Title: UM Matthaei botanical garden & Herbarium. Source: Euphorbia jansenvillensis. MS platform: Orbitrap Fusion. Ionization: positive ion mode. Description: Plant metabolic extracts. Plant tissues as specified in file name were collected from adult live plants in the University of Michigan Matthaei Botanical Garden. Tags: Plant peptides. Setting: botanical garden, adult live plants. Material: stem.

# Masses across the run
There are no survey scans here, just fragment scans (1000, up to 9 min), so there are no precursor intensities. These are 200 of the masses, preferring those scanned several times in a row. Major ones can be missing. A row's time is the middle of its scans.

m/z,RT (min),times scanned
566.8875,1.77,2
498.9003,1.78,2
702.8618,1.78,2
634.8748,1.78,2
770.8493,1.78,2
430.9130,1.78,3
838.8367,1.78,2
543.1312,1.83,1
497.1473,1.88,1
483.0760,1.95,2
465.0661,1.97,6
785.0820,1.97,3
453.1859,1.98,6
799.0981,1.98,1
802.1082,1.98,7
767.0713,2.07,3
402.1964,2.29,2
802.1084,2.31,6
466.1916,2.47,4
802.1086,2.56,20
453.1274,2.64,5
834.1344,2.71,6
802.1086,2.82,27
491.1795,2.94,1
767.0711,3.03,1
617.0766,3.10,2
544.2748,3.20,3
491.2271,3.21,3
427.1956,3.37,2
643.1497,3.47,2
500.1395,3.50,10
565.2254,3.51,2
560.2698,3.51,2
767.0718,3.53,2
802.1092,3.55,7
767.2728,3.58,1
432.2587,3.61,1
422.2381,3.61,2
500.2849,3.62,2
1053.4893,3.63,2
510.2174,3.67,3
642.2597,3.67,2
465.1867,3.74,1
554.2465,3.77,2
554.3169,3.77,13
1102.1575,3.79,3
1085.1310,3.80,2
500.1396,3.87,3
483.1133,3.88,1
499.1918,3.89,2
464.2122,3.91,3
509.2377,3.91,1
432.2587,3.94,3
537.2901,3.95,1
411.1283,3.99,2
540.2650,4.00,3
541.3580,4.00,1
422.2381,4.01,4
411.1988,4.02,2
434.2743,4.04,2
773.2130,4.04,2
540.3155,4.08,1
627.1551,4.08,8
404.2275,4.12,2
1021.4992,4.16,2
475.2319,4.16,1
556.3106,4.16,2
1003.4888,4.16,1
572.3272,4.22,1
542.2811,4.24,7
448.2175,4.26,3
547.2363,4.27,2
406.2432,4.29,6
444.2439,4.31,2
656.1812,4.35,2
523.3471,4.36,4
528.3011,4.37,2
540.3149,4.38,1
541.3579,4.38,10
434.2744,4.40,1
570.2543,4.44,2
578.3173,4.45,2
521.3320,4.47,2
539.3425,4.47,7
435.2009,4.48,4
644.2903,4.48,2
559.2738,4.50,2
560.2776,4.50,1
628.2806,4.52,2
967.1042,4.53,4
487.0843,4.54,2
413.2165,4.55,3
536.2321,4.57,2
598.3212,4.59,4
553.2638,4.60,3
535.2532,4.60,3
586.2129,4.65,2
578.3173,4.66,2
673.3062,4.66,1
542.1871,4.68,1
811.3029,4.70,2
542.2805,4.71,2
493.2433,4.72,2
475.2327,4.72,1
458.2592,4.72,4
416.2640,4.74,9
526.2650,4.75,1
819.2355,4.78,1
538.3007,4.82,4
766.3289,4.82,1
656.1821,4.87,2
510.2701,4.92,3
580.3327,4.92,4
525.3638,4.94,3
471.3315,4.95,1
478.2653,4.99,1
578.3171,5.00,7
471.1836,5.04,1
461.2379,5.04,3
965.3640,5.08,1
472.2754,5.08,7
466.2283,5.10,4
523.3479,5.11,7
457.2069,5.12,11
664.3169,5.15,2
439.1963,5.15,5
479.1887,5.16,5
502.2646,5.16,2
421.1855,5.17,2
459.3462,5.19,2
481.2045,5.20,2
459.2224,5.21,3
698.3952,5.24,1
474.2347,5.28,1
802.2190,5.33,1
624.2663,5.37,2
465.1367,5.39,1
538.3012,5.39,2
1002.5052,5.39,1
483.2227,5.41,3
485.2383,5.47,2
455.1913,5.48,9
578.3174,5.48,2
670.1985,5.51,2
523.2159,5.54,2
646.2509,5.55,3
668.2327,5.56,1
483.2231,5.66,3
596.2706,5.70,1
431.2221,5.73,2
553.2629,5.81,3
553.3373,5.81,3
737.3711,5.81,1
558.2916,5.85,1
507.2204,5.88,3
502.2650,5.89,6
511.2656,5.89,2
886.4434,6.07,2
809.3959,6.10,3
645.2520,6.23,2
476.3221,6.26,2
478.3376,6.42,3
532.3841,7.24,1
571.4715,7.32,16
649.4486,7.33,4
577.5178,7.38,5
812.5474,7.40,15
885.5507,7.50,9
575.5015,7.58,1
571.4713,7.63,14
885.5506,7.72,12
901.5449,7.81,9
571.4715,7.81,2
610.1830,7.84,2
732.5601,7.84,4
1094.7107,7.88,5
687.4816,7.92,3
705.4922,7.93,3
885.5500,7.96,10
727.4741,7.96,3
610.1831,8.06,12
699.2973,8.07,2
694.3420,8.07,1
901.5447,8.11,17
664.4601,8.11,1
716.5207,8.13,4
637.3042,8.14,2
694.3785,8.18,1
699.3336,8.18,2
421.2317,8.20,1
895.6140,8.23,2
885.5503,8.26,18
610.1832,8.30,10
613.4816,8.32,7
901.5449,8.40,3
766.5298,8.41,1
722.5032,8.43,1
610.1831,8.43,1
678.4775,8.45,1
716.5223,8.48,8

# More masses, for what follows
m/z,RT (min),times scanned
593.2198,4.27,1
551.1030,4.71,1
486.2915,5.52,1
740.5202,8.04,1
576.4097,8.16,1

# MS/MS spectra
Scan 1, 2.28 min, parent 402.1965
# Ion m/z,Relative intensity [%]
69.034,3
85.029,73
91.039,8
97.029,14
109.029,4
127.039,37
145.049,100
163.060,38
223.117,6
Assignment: [M+NH4]+ of C15H28O11; a weak lead is CCCOC1OC(CO)C(OC2OC(CO)C(O)C(O)C2O)C(O)C1O or something close to it.
Fragment ions: m/z 85.029 C4H5O2+; m/z 91.039 C3H7O3+; m/z 97.029 C5H5O2+; m/z 109.029 C6H5O2+; m/z 127.039 C6H7O3+; m/z 145.049 C6H9O4+; m/z 163.060 C6H11O5+; m/z 223.117 C9H19O6+
Possible structures for C15H28O11 [M+NH4]+ (probability): 0.12 CCCOC1OC(CO)C(OC2OC(CO)C(O)C(O)C2O)C(O)C1O; 0.11 CCCOC1OC(COC2OC(CO)C(O)C(O)C2O)C(O)C(O)C1O; 0.77 none of these

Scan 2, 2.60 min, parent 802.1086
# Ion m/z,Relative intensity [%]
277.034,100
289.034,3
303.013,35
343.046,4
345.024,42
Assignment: Likely formula C34H24O22 ([M+NH4]+, ion C34H28NO22+).
Fragment ions: m/z 277.034 C13H9O7+; m/z 345.024 C16H9O9+
Possible structures for C34H24O22 [M+NH4]+ (probability): 0.53 Pedunculagin, O=C1OCC2OC(O)C3OC(=O)c4cc(O)c(O)c(O)c4-c4c(cc(O)c(O)c4O)C(=O)OC3C2OC(=O)c2cc(O)c(O)c(O)c2-c2c1cc(O)c(O)c2O; 0.08 Casuariin, O=C1OCC(O)C(C2OC(=O)c3cc(O)c(O)c(O)c3-c3c(O)c(O)c(O)c4c3C(=O)OC2C4O)OC(=O)c2cc(O)c(O)c(O)c2-c2c1cc(O)c(O)c2O; 0.39 none of these

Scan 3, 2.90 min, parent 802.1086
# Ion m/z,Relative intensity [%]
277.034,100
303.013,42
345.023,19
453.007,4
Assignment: Likely formula C34H24O22 ([M+NH4]+, ion C34H28NO22+). Likely class: Tannins.
Fragment ions: m/z 277.034 C13H9O7+; m/z 345.023 C16H9O9+
Possible structures for C34H24O22 [M+NH4]+ (probability): 0.53 Pedunculagin, O=C1OCC2OC(O)C3OC(=O)c4cc(O)c(O)c(O)c4-c4c(cc(O)c(O)c4O)C(=O)OC3C2OC(=O)c2cc(O)c(O)c(O)c2-c2c1cc(O)c(O)c2O; 0.08 Casuariin, O=C1OCC(O)C(C2OC(=O)c3cc(O)c(O)c(O)c3-c3c(O)c(O)c(O)c4c3C(=O)OC2C4O)OC(=O)c2cc(O)c(O)c(O)c2-c2c1cc(O)c(O)c2O; 0.39 none of these

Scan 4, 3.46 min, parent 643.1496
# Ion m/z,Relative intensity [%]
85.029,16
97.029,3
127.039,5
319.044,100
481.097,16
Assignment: Myricetin 3,3'-digalactoside, O=c1c(OC2OC(CO)C(O)C(O)C2O)c(-c2cc(O)c(O)c(OC3OC(CO)C(O)C(O)C3O)c2)oc2cc(O)cc(O)c12 or a close isomer (C27H30O18, [M+H]+).
Fragment ions: m/z 85.029 C4H5O2+; m/z 127.039 C6H7O3+; m/z 319.044 C15H11O8+; m/z 481.097 C21H21O13+

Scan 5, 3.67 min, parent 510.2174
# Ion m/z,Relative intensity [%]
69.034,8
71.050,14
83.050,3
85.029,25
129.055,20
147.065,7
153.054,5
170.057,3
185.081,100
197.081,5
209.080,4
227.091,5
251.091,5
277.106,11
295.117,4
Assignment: [M+NH4]+ of C21H32O13; a weak lead is COc1cc(OC2OC(CO)C(O)C(O)C2OC2OC(C)C(O)C(O)C2O)cc(OC)c1OC or something close to it.
Fragment ions: m/z 69.034 C4H5O+; m/z 71.050 C4H7O+; m/z 85.029 C4H5O2+; m/z 129.055 C6H9O3+; m/z 147.065 C6H11O4+; m/z 153.054 C8H9O3+; m/z 185.081 C9H13O4+; m/z 197.081 C10H13O4+; m/z 227.091 C11H15O5+; m/z 251.091 C13H15O5+; m/z 277.106 C15H17O5+

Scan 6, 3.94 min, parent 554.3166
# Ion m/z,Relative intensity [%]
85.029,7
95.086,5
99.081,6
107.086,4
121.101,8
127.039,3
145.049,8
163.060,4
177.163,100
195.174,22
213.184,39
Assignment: Likely formula C25H44O12 ([M+NH4]+, ion C25H48NO12+).
Fragment ions: m/z 85.029 C4H5O2+; m/z 95.086 C7H11+; m/z 99.081 C6H11O+; m/z 121.101 C9H13+; m/z 145.049 C6H9O4+; m/z 177.163 C13H21+; m/z 195.174 C13H23O+; m/z 213.184 C13H25O2+

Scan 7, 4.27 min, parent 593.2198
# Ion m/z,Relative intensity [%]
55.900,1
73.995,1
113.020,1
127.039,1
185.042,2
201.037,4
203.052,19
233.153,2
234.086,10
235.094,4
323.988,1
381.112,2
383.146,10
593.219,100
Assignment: [M+Na]+ of C27H38O13; a weak lead is Rourinoside, COc1cc(C(OC2OC(CO)C(O)C(O)C2O)C(CO)Oc2c(OC)cc(CCCO)cc2OC)ccc1O or something close to it.
Fragment ions: m/z 113.020 C3H6NaO3+; m/z 127.039 C6H7O3+; m/z 185.042 C6H10NaO5+; m/z 201.037 C6H10NaO6+; m/z 203.052 C6H12NaO6+; m/z 233.153 C15H21O2+; m/z 234.086 C11H15NaO4+•; m/z 235.094 C11H16NaO4+; m/z 383.146 C20H24NaO6+; m/z 593.219 C27H38NaO13+ precursor
Possible structures for C27H38O13 [M+Na]+ (probability): 0.42 Rourinoside, COc1cc(C(OC2OC(CO)C(O)C(O)C2O)C(CO)Oc2c(OC)cc(CCCO)cc2OC)ccc1O; 0.58 none of these

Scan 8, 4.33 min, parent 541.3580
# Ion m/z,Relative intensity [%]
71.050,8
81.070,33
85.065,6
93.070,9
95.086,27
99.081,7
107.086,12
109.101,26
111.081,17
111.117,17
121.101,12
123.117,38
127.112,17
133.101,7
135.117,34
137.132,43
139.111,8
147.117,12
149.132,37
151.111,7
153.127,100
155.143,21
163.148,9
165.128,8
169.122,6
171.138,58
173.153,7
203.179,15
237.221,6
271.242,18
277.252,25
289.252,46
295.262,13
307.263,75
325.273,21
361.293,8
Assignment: Likely formula C26H52O11 ([M+H]+, ion C26H53O11+). A better scan would help confirm this.
Fragment ions: m/z 71.050 C4H7O+; m/z 81.070 C6H9+; m/z 85.065 C5H9O+; m/z 93.070 C7H9+; m/z 95.086 C7H11+; m/z 99.081 C6H11O+; m/z 107.086 C8H11+; m/z 109.101 C8H13+; m/z 111.081 C7H11O+; m/z 111.117 C8H15+; m/z 121.101 C9H13+; m/z 123.117 C9H15+; m/z 127.112 C8H15O+; m/z 133.101 C10H13+; m/z 135.117 C10H15+; m/z 137.132 C10H17+; m/z 139.111 C9H15O+; m/z 147.117 C11H15+; m/z 149.132 C11H17+; m/z 151.111 C10H15O+; m/z 153.127 C10H17O+; m/z 155.143 C10H19O+; m/z 163.148 C12H19+; m/z 165.128 C11H17O+; m/z 169.122 C10H17O2+; m/z 171.138 C10H19O2+; m/z 173.153 C10H21O2+; m/z 203.179 C15H23+; m/z 237.221 C16H29O+; m/z 271.242 C20H31+; m/z 277.252 C19H33O+; m/z 289.252 C20H33O+; m/z 295.262 C19H35O2+; m/z 361.293 C20H41O5+

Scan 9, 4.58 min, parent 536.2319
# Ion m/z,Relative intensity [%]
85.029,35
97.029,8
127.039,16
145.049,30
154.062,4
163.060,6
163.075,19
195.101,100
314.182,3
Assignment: [M+NH4]+ of C23H34O13; a weak lead is C=CCc1cc(OC)c(OC2OC(COC3OC(CO)C(O)C(O)C3O)C(O)C(O)C2O)c(OC)c1 or something close to it.
Fragment ions: m/z 85.029 C4H5O2+; m/z 97.029 C5H5O2+; m/z 127.039 C6H7O3+; m/z 145.049 C6H9O4+; m/z 163.060 C6H11O5+; m/z 163.075 C10H11O2+; m/z 195.101 C11H15O3+
Possible structures for C23H34O13 [M+NH4]+ (probability): 0.23 C=CCc1cc(OC)c(OC2OC(COC3OC(CO)C(O)C(O)C3O)C(O)C(O)C2O)c(OC)c1; 0.77 none of these

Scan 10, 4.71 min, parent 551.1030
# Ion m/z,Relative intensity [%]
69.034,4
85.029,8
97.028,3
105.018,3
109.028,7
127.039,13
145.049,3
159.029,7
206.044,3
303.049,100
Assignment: Quercetin 3-O-malonylglucoside, C24H22O15, [M+H]+, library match (level 2). SMILES O=C(O)CC(=O)OCC1OC(Oc2c(-c3ccc(O)c(O)c3)oc3cc(O)cc(O)c3c2=O)C(O)C(O)C1O A positional isomer or stereoisomer could give the same spectrum.
Fragment ions: m/z 69.034 C4H5O+; m/z 85.029 C4H5O2+; m/z 97.028 C5H5O2+; m/z 105.018 C3H5O4+; m/z 109.028 C6H5O2+; m/z 127.039 C6H7O3+; m/z 145.049 C6H9O4+; m/z 159.029 C6H7O5+; m/z 303.049 C15H11O7+

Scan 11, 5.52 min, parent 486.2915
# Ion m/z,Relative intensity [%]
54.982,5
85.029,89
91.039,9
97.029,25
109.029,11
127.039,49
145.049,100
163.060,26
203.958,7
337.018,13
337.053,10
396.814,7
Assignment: [M+NH4]+ of C21H40O11; a weak lead is CCCCCCCCCOC1OC(CO)C(OC2OC(CO)C(O)C(O)C2O)C(O)C1O or something close to it.
Fragment ions: m/z 85.029 C4H5O2+; m/z 91.039 C3H7O3+; m/z 97.029 C5H5O2+; m/z 109.029 C6H5O2+; m/z 127.039 C6H7O3+; m/z 145.049 C6H9O4+; m/z 163.060 C6H11O5+
Possible structures for C21H40O11 [M+NH4]+ (probability): 0.14 CCCCCCCCCOC1OC(CO)C(OC2OC(CO)C(O)C(O)C2O)C(O)C1O; 0.86 none of these

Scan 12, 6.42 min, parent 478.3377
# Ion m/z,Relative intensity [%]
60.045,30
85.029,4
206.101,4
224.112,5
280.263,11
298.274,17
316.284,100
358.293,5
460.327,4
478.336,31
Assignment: Tentatively the lipid HexCer 18:0;O2 (C24H47NO8, [M+H]+).
Fragment ions: m/z 60.045 C2H6NO+; m/z 224.112 C8H18NO6+; m/z 280.263 C18H34NO+; m/z 298.274 C18H36NO2+; m/z 316.284 C18H38NO3+; m/z 460.327 C24H46NO7+ (H2O lost); m/z 478.336 C24H48NO8+ precursor

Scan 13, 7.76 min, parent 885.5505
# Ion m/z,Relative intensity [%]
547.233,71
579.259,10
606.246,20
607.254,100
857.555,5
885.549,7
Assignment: [M+H]+ of C55H72N4O6; a weak lead is Pheophytin-b, C=Cc1c(C)c2cc3nc(c4c5[nH]c(cc6nc(cc1[nH]2)C(C=O)=C6CC)c(C)c5C(=O)C4C(=O)OC)C(CCC(=O)OCC=C(C)CCCC(C)CCCC(C)CCCC(C)C)C3C or something close to it. Likely class: Tetrapyrroles and derivatives.
Fragment ions: m/z 547.233 C33H31N4O4+; m/z 579.259 C34H35N4O5+; m/z 606.246 C35H34N4O6+•; m/z 607.254 C35H35N4O6+; m/z 857.555 C54H73N4O5+ (CO lost); m/z 885.549 C55H73N4O6+ precursor

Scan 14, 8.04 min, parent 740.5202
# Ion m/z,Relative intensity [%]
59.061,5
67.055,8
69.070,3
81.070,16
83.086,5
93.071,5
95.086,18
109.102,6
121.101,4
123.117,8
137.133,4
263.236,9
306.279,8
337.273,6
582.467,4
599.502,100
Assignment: Fragments are those of a phosphatidylethanolamine. Mass fits PE 36:4, C41H74NO8P, as [M+H]+. Sum composition; the individual chains are not resolved.
Fragment ions: m/z 67.055 C5H7+; m/z 81.070 C6H9+; m/z 83.086 C6H11+; m/z 93.071 C7H9+; m/z 95.086 C7H11+; m/z 109.102 C8H13+; m/z 123.117 C9H15+; m/z 263.236 C18H31O+; m/z 306.279 C20H36NO+; m/z 337.273 C21H37O3+; m/z 599.502 C39H67O4+

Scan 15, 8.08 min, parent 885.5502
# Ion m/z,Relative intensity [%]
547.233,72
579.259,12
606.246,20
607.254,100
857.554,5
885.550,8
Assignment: [M+H]+ of C55H72N4O6; a weak lead is Pheophytin-b, C=Cc1c(C)c2cc3nc(c4c5[nH]c(cc6nc(cc1[nH]2)C(C=O)=C6CC)c(C)c5C(=O)C4C(=O)OC)C(CCC(=O)OCC=C(C)CCCC(C)CCCC(C)CCCC(C)C)C3C or something close to it. Likely class: Tetrapyrroles and derivatives.
Fragment ions: m/z 547.233 C33H31N4O4+; m/z 579.259 C34H35N4O5+; m/z 606.246 C35H34N4O6+•; m/z 607.254 C35H35N4O6+; m/z 857.554 C54H73N4O5+ (CO lost); m/z 885.550 C55H73N4O6+ precursor

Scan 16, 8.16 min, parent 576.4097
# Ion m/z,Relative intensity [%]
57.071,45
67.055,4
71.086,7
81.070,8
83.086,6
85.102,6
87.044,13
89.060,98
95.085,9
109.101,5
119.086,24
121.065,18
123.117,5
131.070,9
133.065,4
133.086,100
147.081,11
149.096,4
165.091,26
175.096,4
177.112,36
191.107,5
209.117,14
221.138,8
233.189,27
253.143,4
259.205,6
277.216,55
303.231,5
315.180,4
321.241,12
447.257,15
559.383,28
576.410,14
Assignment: Tentatively Anapoe-X-114, CC(C)(C)CC(C)(C)c1ccc(OCCOCCOCCOCCOCCOCCOCCOCCO)cc1 (C30H54O9, [M+NH4]+).
Fragment ions: m/z 57.071 C4H9+; m/z 71.086 C5H11+; m/z 81.070 C6H9+; m/z 83.086 C6H11+; m/z 85.102 C6H13+; m/z 87.044 C4H7O2+; m/z 89.060 C4H9O2+; m/z 95.085 C7H11+; m/z 109.101 C8H13+; m/z 119.086 C9H11+; m/z 121.065 C8H9O+; m/z 123.117 C9H15+; m/z 131.070 C6H11O3+; m/z 133.086 C6H13O3+; m/z 147.081 C10H11O+; m/z 149.096 C10H13O+; m/z 165.091 C10H13O2+; m/z 177.112 C8H17O4+; m/z 191.107 C12H15O2+; m/z 209.117 C12H17O3+; m/z 221.138 C10H21O5+; m/z 233.189 C16H25O+; m/z 253.143 C14H21O4+; m/z 259.205 C18H27O+; m/z 277.216 C18H29O2+; m/z 303.231 C20H31O2+; m/z 315.180 C16H27O6+; m/z 559.383 C30H55O9+ (NH3 lost); m/z 576.410 C30H58NO9+ precursor
Possible structures for C30H54O9 [M+NH4]+ (probability): 0.53 Anapoe-X-114, CC(C)(C)CC(C)(C)c1ccc(OCCOCCOCCOCCOCCOCCOCCOCCO)cc1; 0.11 CCCCCCCCc1ccc(OCCOCCOCCOCCOCCOCCOCCOCCO)cc1; 0.36 none of these

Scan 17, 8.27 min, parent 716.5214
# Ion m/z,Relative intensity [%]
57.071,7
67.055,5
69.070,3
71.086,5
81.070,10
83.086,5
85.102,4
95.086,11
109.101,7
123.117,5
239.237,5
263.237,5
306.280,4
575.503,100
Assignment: [M+H]+ of PE 34:2, C39H74NO8P (rule-based lipid annotation).
Fragment ions: m/z 57.071 C4H9+; m/z 67.055 C5H7+; m/z 71.086 C5H11+; m/z 81.070 C6H9+; m/z 83.086 C6H11+; m/z 85.102 C6H13+; m/z 95.086 C7H11+; m/z 109.101 C8H13+; m/z 123.117 C9H15+; m/z 239.237 C16H31O+; m/z 263.237 C18H31O+; m/z 575.503 C37H67O4+

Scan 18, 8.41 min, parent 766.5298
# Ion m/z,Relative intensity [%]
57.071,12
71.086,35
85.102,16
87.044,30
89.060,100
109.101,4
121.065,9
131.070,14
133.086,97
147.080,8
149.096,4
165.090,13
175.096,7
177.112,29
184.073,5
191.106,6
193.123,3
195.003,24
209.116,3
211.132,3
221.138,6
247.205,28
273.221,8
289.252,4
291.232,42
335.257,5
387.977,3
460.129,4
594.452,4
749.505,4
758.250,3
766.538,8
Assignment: [M+NH4]+ of C39H72O13; a weak lead is CCCCCCCCCc1ccc(OCCOCCOCCOCCOCCOCCOCCOCCOCCOCCOCCOCCO)cc1 or something close to it.
Fragment ions: m/z 57.071 C4H9+; m/z 71.086 C5H11+; m/z 85.102 C6H13+; m/z 87.044 C4H7O2+; m/z 89.060 C4H9O2+; m/z 121.065 C8H9O+; m/z 131.070 C6H11O3+; m/z 133.086 C6H13O3+; m/z 147.080 C10H11O+; m/z 165.090 C10H13O2+; m/z 175.096 C8H15O4+; m/z 177.112 C8H17O4+; m/z 191.106 C12H15O2+; m/z 221.138 C10H21O5+; m/z 247.205 C17H27O+; m/z 273.221 C19H29O+; m/z 291.232 C19H31O2+; m/z 335.257 C21H35O3+; m/z 766.538 C39H76NO13+ precursor
Possible structures for C39H72O13 [M+NH4]+ (probability): 0.33 CCCCCCCCCc1ccc(OCCOCCOCCOCCOCCOCCOCCOCCOCCOCCOCCOCCO)cc1; 0.04 CCCCCCC(C)(C)c1ccc(OCCOCCOCCOCCOCCOCCOCCOCCOCCOCCOCCOCCO)cc1; 0.63 none of these

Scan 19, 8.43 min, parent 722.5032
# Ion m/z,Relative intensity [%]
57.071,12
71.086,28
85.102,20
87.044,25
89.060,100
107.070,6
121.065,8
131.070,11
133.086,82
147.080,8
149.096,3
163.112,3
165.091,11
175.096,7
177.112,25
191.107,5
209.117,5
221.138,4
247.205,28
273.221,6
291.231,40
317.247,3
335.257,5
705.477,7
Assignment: [M+NH4]+ of C37H68O12; a weak lead is CCCCCCCCCc1ccc(OCCOCCOCCOCCOCCOCCOCCOCCOCCOCCOCCO)cc1 or something close to it.
Fragment ions: m/z 57.071 C4H9+; m/z 71.086 C5H11+; m/z 85.102 C6H13+; m/z 87.044 C4H7O2+; m/z 89.060 C4H9O2+; m/z 107.070 C4H11O3+; m/z 121.065 C8H9O+; m/z 131.070 C6H11O3+; m/z 133.086 C6H13O3+; m/z 147.080 C10H11O+; m/z 165.091 C10H13O2+; m/z 175.096 C8H15O4+; m/z 177.112 C8H17O4+; m/z 191.107 C12H15O2+; m/z 209.117 C12H17O3+; m/z 247.205 C17H27O+; m/z 273.221 C19H29O+; m/z 291.231 C19H31O2+; m/z 335.257 C21H35O3+; m/z 705.477 C37H69O12+ (NH3 lost)
Possible structures for C37H68O12 [M+NH4]+ (probability): 0.37 CCCCCCCCCc1ccc(OCCOCCOCCOCCOCCOCCOCCOCCOCCOCCOCCO)cc1; 0.11 CCCCCCC(C)(C)c1ccc(OCCOCCOCCOCCOCCOCCOCCOCCOCCOCCOCCO)cc1; 0.06 CCC(C)CCC(CC)c1ccc(OCCOCCOCCOCCOCCOCCOCCOCCOCCOCCOCCO)cc1; 0.46 none of these

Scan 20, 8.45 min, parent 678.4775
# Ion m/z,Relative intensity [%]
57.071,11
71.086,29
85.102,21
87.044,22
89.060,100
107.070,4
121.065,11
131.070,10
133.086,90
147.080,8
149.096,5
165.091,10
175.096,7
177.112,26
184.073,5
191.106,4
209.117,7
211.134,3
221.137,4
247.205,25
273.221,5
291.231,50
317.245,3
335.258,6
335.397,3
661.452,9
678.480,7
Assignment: [M+NH4]+ of C35H64O11; a weak lead is CCCCCCCCCc1ccc(OCCOCCOCCOCCOCCOCCOCCOCCOCCOCCO)cc1 or something close to it.
Fragment ions: m/z 57.071 C4H9+; m/z 71.086 C5H11+; m/z 85.102 C6H13+; m/z 87.044 C4H7O2+; m/z 89.060 C4H9O2+; m/z 121.065 C8H9O+; m/z 131.070 C6H11O3+; m/z 133.086 C6H13O3+; m/z 147.080 C10H11O+; m/z 149.096 C10H13O+; m/z 165.091 C10H13O2+; m/z 175.096 C8H15O4+; m/z 177.112 C8H17O4+; m/z 191.106 C12H15O2+; m/z 209.117 C12H17O3+; m/z 247.205 C17H27O+; m/z 273.221 C19H29O+; m/z 291.231 C19H31O2+; m/z 335.258 C21H35O3+; m/z 661.452 C35H65O11+ (NH3 lost); m/z 678.480 C35H68NO11+ precursor
Possible structures for C35H64O11 [M+NH4]+ (probability): 0.18 CCCCCCCCCc1ccc(OCCOCCOCCOCCOCCOCCOCCOCCOCCOCCO)cc1; 0.14 CCCCCCC(C)(C)c1ccc(OCCOCCOCCOCCOCCOCCOCCOCCOCCOCCO)cc1; 0.06 CC(C)CC(C)CC(C)c1ccc(OCCOCCOCCOCCOCCOCCOCCOCCOCCOCCO)cc1; 0.62 none of these

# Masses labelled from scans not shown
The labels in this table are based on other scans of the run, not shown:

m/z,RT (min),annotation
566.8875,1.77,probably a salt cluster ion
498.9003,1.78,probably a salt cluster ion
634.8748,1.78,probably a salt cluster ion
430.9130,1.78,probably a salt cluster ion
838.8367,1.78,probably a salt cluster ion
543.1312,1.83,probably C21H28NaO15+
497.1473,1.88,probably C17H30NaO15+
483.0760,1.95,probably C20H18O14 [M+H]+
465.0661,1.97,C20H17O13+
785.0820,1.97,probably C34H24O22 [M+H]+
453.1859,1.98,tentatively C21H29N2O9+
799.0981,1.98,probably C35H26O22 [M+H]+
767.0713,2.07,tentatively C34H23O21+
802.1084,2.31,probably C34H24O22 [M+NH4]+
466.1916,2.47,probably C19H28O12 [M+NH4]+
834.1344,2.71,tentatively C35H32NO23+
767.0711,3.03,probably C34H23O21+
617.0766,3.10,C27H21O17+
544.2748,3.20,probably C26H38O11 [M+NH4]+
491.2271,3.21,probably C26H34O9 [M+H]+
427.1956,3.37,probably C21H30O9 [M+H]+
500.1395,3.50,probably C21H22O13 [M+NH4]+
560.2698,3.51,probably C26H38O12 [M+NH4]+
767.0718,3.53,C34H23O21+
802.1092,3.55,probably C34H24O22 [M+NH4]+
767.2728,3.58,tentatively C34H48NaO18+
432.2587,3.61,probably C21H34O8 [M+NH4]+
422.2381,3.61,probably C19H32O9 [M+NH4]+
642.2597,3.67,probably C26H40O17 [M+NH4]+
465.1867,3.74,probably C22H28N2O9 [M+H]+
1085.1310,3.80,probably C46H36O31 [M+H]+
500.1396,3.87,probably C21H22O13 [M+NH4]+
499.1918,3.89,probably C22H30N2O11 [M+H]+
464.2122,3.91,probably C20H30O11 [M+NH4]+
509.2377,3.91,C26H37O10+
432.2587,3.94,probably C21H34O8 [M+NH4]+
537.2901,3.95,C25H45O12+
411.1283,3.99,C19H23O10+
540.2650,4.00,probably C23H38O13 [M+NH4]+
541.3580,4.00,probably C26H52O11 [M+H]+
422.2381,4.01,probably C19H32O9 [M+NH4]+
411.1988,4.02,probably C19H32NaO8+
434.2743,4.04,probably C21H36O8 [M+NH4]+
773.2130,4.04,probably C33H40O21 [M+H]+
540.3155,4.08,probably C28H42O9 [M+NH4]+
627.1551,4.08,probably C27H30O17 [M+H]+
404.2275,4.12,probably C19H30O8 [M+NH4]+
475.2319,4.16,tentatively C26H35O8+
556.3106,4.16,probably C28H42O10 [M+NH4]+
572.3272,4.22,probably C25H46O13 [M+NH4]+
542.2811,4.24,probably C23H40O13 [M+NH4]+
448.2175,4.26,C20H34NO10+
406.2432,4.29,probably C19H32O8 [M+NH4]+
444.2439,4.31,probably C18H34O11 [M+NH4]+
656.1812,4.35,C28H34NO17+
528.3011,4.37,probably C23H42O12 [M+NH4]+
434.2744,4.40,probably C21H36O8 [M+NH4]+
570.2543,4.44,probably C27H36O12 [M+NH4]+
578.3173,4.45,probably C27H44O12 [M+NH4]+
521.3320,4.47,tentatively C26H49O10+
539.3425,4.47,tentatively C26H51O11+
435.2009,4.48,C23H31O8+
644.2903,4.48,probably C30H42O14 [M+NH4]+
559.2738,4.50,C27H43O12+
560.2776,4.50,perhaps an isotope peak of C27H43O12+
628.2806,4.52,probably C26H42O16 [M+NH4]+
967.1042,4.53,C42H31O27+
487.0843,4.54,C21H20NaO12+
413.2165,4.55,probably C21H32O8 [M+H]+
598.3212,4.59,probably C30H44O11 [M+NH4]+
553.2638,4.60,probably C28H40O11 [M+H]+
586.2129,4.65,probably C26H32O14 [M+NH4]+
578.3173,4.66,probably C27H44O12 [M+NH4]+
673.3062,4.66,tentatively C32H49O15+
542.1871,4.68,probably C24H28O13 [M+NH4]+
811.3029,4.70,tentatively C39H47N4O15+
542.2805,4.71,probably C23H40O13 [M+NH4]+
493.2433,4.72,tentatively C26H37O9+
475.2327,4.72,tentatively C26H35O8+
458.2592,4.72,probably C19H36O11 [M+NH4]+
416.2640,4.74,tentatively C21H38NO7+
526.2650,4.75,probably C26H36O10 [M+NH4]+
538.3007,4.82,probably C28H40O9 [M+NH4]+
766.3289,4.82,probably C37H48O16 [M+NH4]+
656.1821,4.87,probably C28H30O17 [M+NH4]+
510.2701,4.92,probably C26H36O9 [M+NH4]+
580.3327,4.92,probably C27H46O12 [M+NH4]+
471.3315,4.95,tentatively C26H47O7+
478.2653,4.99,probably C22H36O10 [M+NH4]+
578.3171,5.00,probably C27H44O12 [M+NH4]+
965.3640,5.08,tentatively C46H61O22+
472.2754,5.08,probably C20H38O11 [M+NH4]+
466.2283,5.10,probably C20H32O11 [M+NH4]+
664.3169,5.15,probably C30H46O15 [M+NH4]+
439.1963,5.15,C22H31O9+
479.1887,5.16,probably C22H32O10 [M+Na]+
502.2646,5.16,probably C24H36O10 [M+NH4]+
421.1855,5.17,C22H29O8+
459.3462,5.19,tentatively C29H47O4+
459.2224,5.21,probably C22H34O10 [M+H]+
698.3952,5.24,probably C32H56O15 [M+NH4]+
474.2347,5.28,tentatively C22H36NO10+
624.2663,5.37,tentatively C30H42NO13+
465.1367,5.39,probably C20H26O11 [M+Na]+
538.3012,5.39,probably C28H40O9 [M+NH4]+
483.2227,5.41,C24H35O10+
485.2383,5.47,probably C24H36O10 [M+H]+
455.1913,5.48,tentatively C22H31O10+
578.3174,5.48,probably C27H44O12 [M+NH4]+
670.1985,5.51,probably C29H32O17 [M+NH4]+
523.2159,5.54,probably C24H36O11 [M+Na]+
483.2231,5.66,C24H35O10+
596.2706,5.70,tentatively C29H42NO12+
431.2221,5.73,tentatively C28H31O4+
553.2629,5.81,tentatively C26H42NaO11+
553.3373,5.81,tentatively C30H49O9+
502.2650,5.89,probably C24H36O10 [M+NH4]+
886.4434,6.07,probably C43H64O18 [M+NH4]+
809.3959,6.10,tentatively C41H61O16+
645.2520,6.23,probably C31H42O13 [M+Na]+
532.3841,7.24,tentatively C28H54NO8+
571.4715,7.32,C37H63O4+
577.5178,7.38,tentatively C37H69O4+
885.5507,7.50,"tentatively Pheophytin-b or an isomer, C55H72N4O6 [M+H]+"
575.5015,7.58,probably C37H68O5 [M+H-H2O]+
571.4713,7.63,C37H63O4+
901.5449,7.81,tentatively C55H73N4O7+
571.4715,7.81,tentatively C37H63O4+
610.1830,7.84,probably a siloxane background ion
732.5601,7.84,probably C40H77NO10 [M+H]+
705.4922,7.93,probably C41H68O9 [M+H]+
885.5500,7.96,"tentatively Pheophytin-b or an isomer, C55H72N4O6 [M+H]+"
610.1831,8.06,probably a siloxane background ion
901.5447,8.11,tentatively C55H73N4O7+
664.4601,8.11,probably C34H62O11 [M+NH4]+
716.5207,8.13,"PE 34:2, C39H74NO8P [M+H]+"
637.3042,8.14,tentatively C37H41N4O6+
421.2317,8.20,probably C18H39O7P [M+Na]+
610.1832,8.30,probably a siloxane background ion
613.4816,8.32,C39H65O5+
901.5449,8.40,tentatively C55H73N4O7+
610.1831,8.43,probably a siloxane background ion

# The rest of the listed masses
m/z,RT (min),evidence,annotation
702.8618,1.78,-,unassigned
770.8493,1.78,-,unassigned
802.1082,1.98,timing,probably [M+NH4]+ of the molecule that gives 785.0820 (C34H24O22)
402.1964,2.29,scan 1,"tentatively CCCOC1OC(CO)C(OC2OC(CO)C(O)C(O)C2O)C(O)C1O or an isomer, C15H28O11 [M+NH4]+"
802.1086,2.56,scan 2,probably C34H24O22 [M+NH4]+
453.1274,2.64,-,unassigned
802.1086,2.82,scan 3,probably C34H24O22 [M+NH4]+
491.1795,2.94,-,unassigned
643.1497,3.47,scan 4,"Myricetin 3,3'-digalactoside or an isomer, C27H30O18 [M+H]+"
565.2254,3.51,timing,probably [M+Na]+ of the molecule that gives 560.2698 (C26H38O12)
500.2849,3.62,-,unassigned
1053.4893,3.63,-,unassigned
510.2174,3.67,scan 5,"tentatively COc1cc(OC2OC(CO)C(O)C(O)C2OC2OC(C)C(O)C(O)C2O)cc(OC)c1OC or an isomer, C21H32O13 [M+NH4]+"
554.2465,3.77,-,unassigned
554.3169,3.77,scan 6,probably C25H44O12 [M+NH4]+
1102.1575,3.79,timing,probably [M+NH4]+ of the molecule that gives 1085.1310 (C46H36O31)
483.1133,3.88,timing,probably [M+H]+ of the molecule that gives 500.1396 (C21H22O13)
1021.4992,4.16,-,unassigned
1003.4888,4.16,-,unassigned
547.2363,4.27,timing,probably [M+Na]+ of the molecule that gives 542.2811 (C23H40O13)
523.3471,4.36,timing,probably [M+H-H2O]+ of the molecule that gives 541.3579 (C26H52O11)
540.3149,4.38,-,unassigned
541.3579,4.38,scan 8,probably C26H52O11 [M+H]+
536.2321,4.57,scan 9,"tentatively C=CCc1cc(OC)c(OC2OC(COC3OC(CO)C(O)C(O)C3O)C(O)C(O)C2O)c(OC)c1 or an isomer, C23H34O13 [M+NH4]+"
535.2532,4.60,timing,probably [M+H-H2O]+ of the molecule that gives 553.2638 (C28H40O11)
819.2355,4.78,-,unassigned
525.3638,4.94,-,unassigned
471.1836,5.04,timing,probably [M+Na]+ of the molecule that gives 466.2283 (C20H32O11)
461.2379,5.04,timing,probably [M+H]+ of the molecule that gives 478.2653 (C22H36O10)
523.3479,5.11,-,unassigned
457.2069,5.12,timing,probably [M+H]+ of the molecule that gives 479.1887 (C22H32O10)
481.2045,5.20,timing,probably [M+Na]+ of the molecule that gives 459.2224 (C22H34O10)
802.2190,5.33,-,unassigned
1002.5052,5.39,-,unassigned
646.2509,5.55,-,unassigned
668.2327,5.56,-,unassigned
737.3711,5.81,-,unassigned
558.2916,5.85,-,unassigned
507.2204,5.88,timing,probably [M+Na]+ of the molecule that gives 502.2650 (C24H36O10)
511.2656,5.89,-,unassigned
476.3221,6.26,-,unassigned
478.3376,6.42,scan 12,"tentatively HexCer 18:0;O2, C24H47NO8 [M+H]+"
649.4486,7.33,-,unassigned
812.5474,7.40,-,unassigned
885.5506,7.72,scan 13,"tentatively Pheophytin-b or an isomer, C55H72N4O6 [M+H]+"
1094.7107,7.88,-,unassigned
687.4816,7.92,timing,probably [M+H-H2O]+ of the molecule that gives 705.4922 (C41H68O9)
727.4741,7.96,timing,probably [M+Na]+ of the molecule that gives 705.4922 (C41H68O9)
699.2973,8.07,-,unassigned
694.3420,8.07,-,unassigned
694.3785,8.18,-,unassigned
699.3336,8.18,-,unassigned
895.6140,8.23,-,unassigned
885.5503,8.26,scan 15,"tentatively Pheophytin-b or an isomer, C55H72N4O6 [M+H]+"
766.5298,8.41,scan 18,"tentatively CCCCCCCCCc1ccc(OCCOCCOCCOCCOCCOCCOCCOCCOCCOCCOCCOCCO)cc1 or an isomer, C39H72O13 [M+NH4]+, usually a lab contaminant"
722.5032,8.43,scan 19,"tentatively CCCCCCCCCc1ccc(OCCOCCOCCOCCOCCOCCOCCOCCOCCOCCOCCO)cc1 or an isomer, C37H68O12 [M+NH4]+, usually a lab contaminant"
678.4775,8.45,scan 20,"tentatively CCCCCCCCCc1ccc(OCCOCCOCCOCCOCCOCCOCCOCCOCCOCCO)cc1 or an isomer, C35H64O11 [M+NH4]+, usually a lab contaminant"
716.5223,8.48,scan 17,"PE 34:2, C39H74NO8P [M+H]+"
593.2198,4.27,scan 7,"tentatively Rourinoside or an isomer, C27H38O13 [M+Na]+"
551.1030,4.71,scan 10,"putatively Quercetin 3-O-malonylglucoside or an isomer, C24H22O15 [M+H]+"
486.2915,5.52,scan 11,"tentatively CCCCCCCCCOC1OC(CO)C(OC2OC(CO)C(O)C(O)C2O)C(O)C1O or an isomer, C21H40O11 [M+NH4]+"
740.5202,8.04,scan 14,"PE 36:4, C41H74NO8P [M+H]+"
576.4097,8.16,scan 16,"tentatively Anapoe-X-114, C30H54O9 [M+NH4]+, usually a lab contaminant"

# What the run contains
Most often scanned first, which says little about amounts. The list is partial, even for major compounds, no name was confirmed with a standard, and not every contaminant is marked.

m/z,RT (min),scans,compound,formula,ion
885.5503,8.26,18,tentatively Pheophytin-b or an isomer,C55H72N4O6,[M+H]+
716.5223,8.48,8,PE 34:2,C39H74NO8P,[M+H]+
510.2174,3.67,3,tentatively COc1cc(OC2OC(CO)C(O)C(O)C2OC2OC(C)C(O)C(O)C2O)cc(OC)c1OC or an isomer,C21H32O13,[M+NH4]+
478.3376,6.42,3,tentatively HexCer 18:0;O2,C24H47NO8,[M+H]+
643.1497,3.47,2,"Myricetin 3,3'-digalactoside or an isomer",C27H30O18,[M+H]+
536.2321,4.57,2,tentatively C=CCc1cc(OC)c(OC2OC(COC3OC(CO)C(O)C(O)C3O)C(O)C(O)C2O)c(OC)c1 or an isomer,C23H34O13,[M+NH4]+
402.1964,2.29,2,tentatively CCCOC1OC(CO)C(OC2OC(CO)C(O)C(O)C2O)C(O)C1O or an isomer,C15H28O11,[M+NH4]+
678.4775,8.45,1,"tentatively CCCCCCCCCc1ccc(OCCOCCOCCOCCOCCOCCOCCOCCOCCOCCO)cc1 or an isomer, usually a lab contaminant",C35H64O11,[M+NH4]+
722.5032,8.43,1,"tentatively CCCCCCCCCc1ccc(OCCOCCOCCOCCOCCOCCOCCOCCOCCOCCOCCO)cc1 or an isomer, usually a lab contaminant",C37H68O12,[M+NH4]+
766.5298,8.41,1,"tentatively CCCCCCCCCc1ccc(OCCOCCOCCOCCOCCOCCOCCOCCOCCOCCOCCOCCO)cc1 or an isomer, usually a lab contaminant",C39H72O13,[M+NH4]+
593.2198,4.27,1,tentatively Rourinoside or an isomer,C27H38O13,[M+Na]+
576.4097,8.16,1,"tentatively Anapoe-X-114, usually a lab contaminant",C30H54O9,[M+NH4]+
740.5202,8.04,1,PE 36:4,C41H74NO8P,[M+H]+
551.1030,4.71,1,putatively Quercetin 3-O-malonylglucoside or an isomer,C24H22O15,[M+H]+
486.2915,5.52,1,tentatively CCCCCCCCCOC1OC(CO)C(OC2OC(CO)C(O)C(O)C2O)C(O)C1O or an isomer,C21H40O11,[M+NH4]+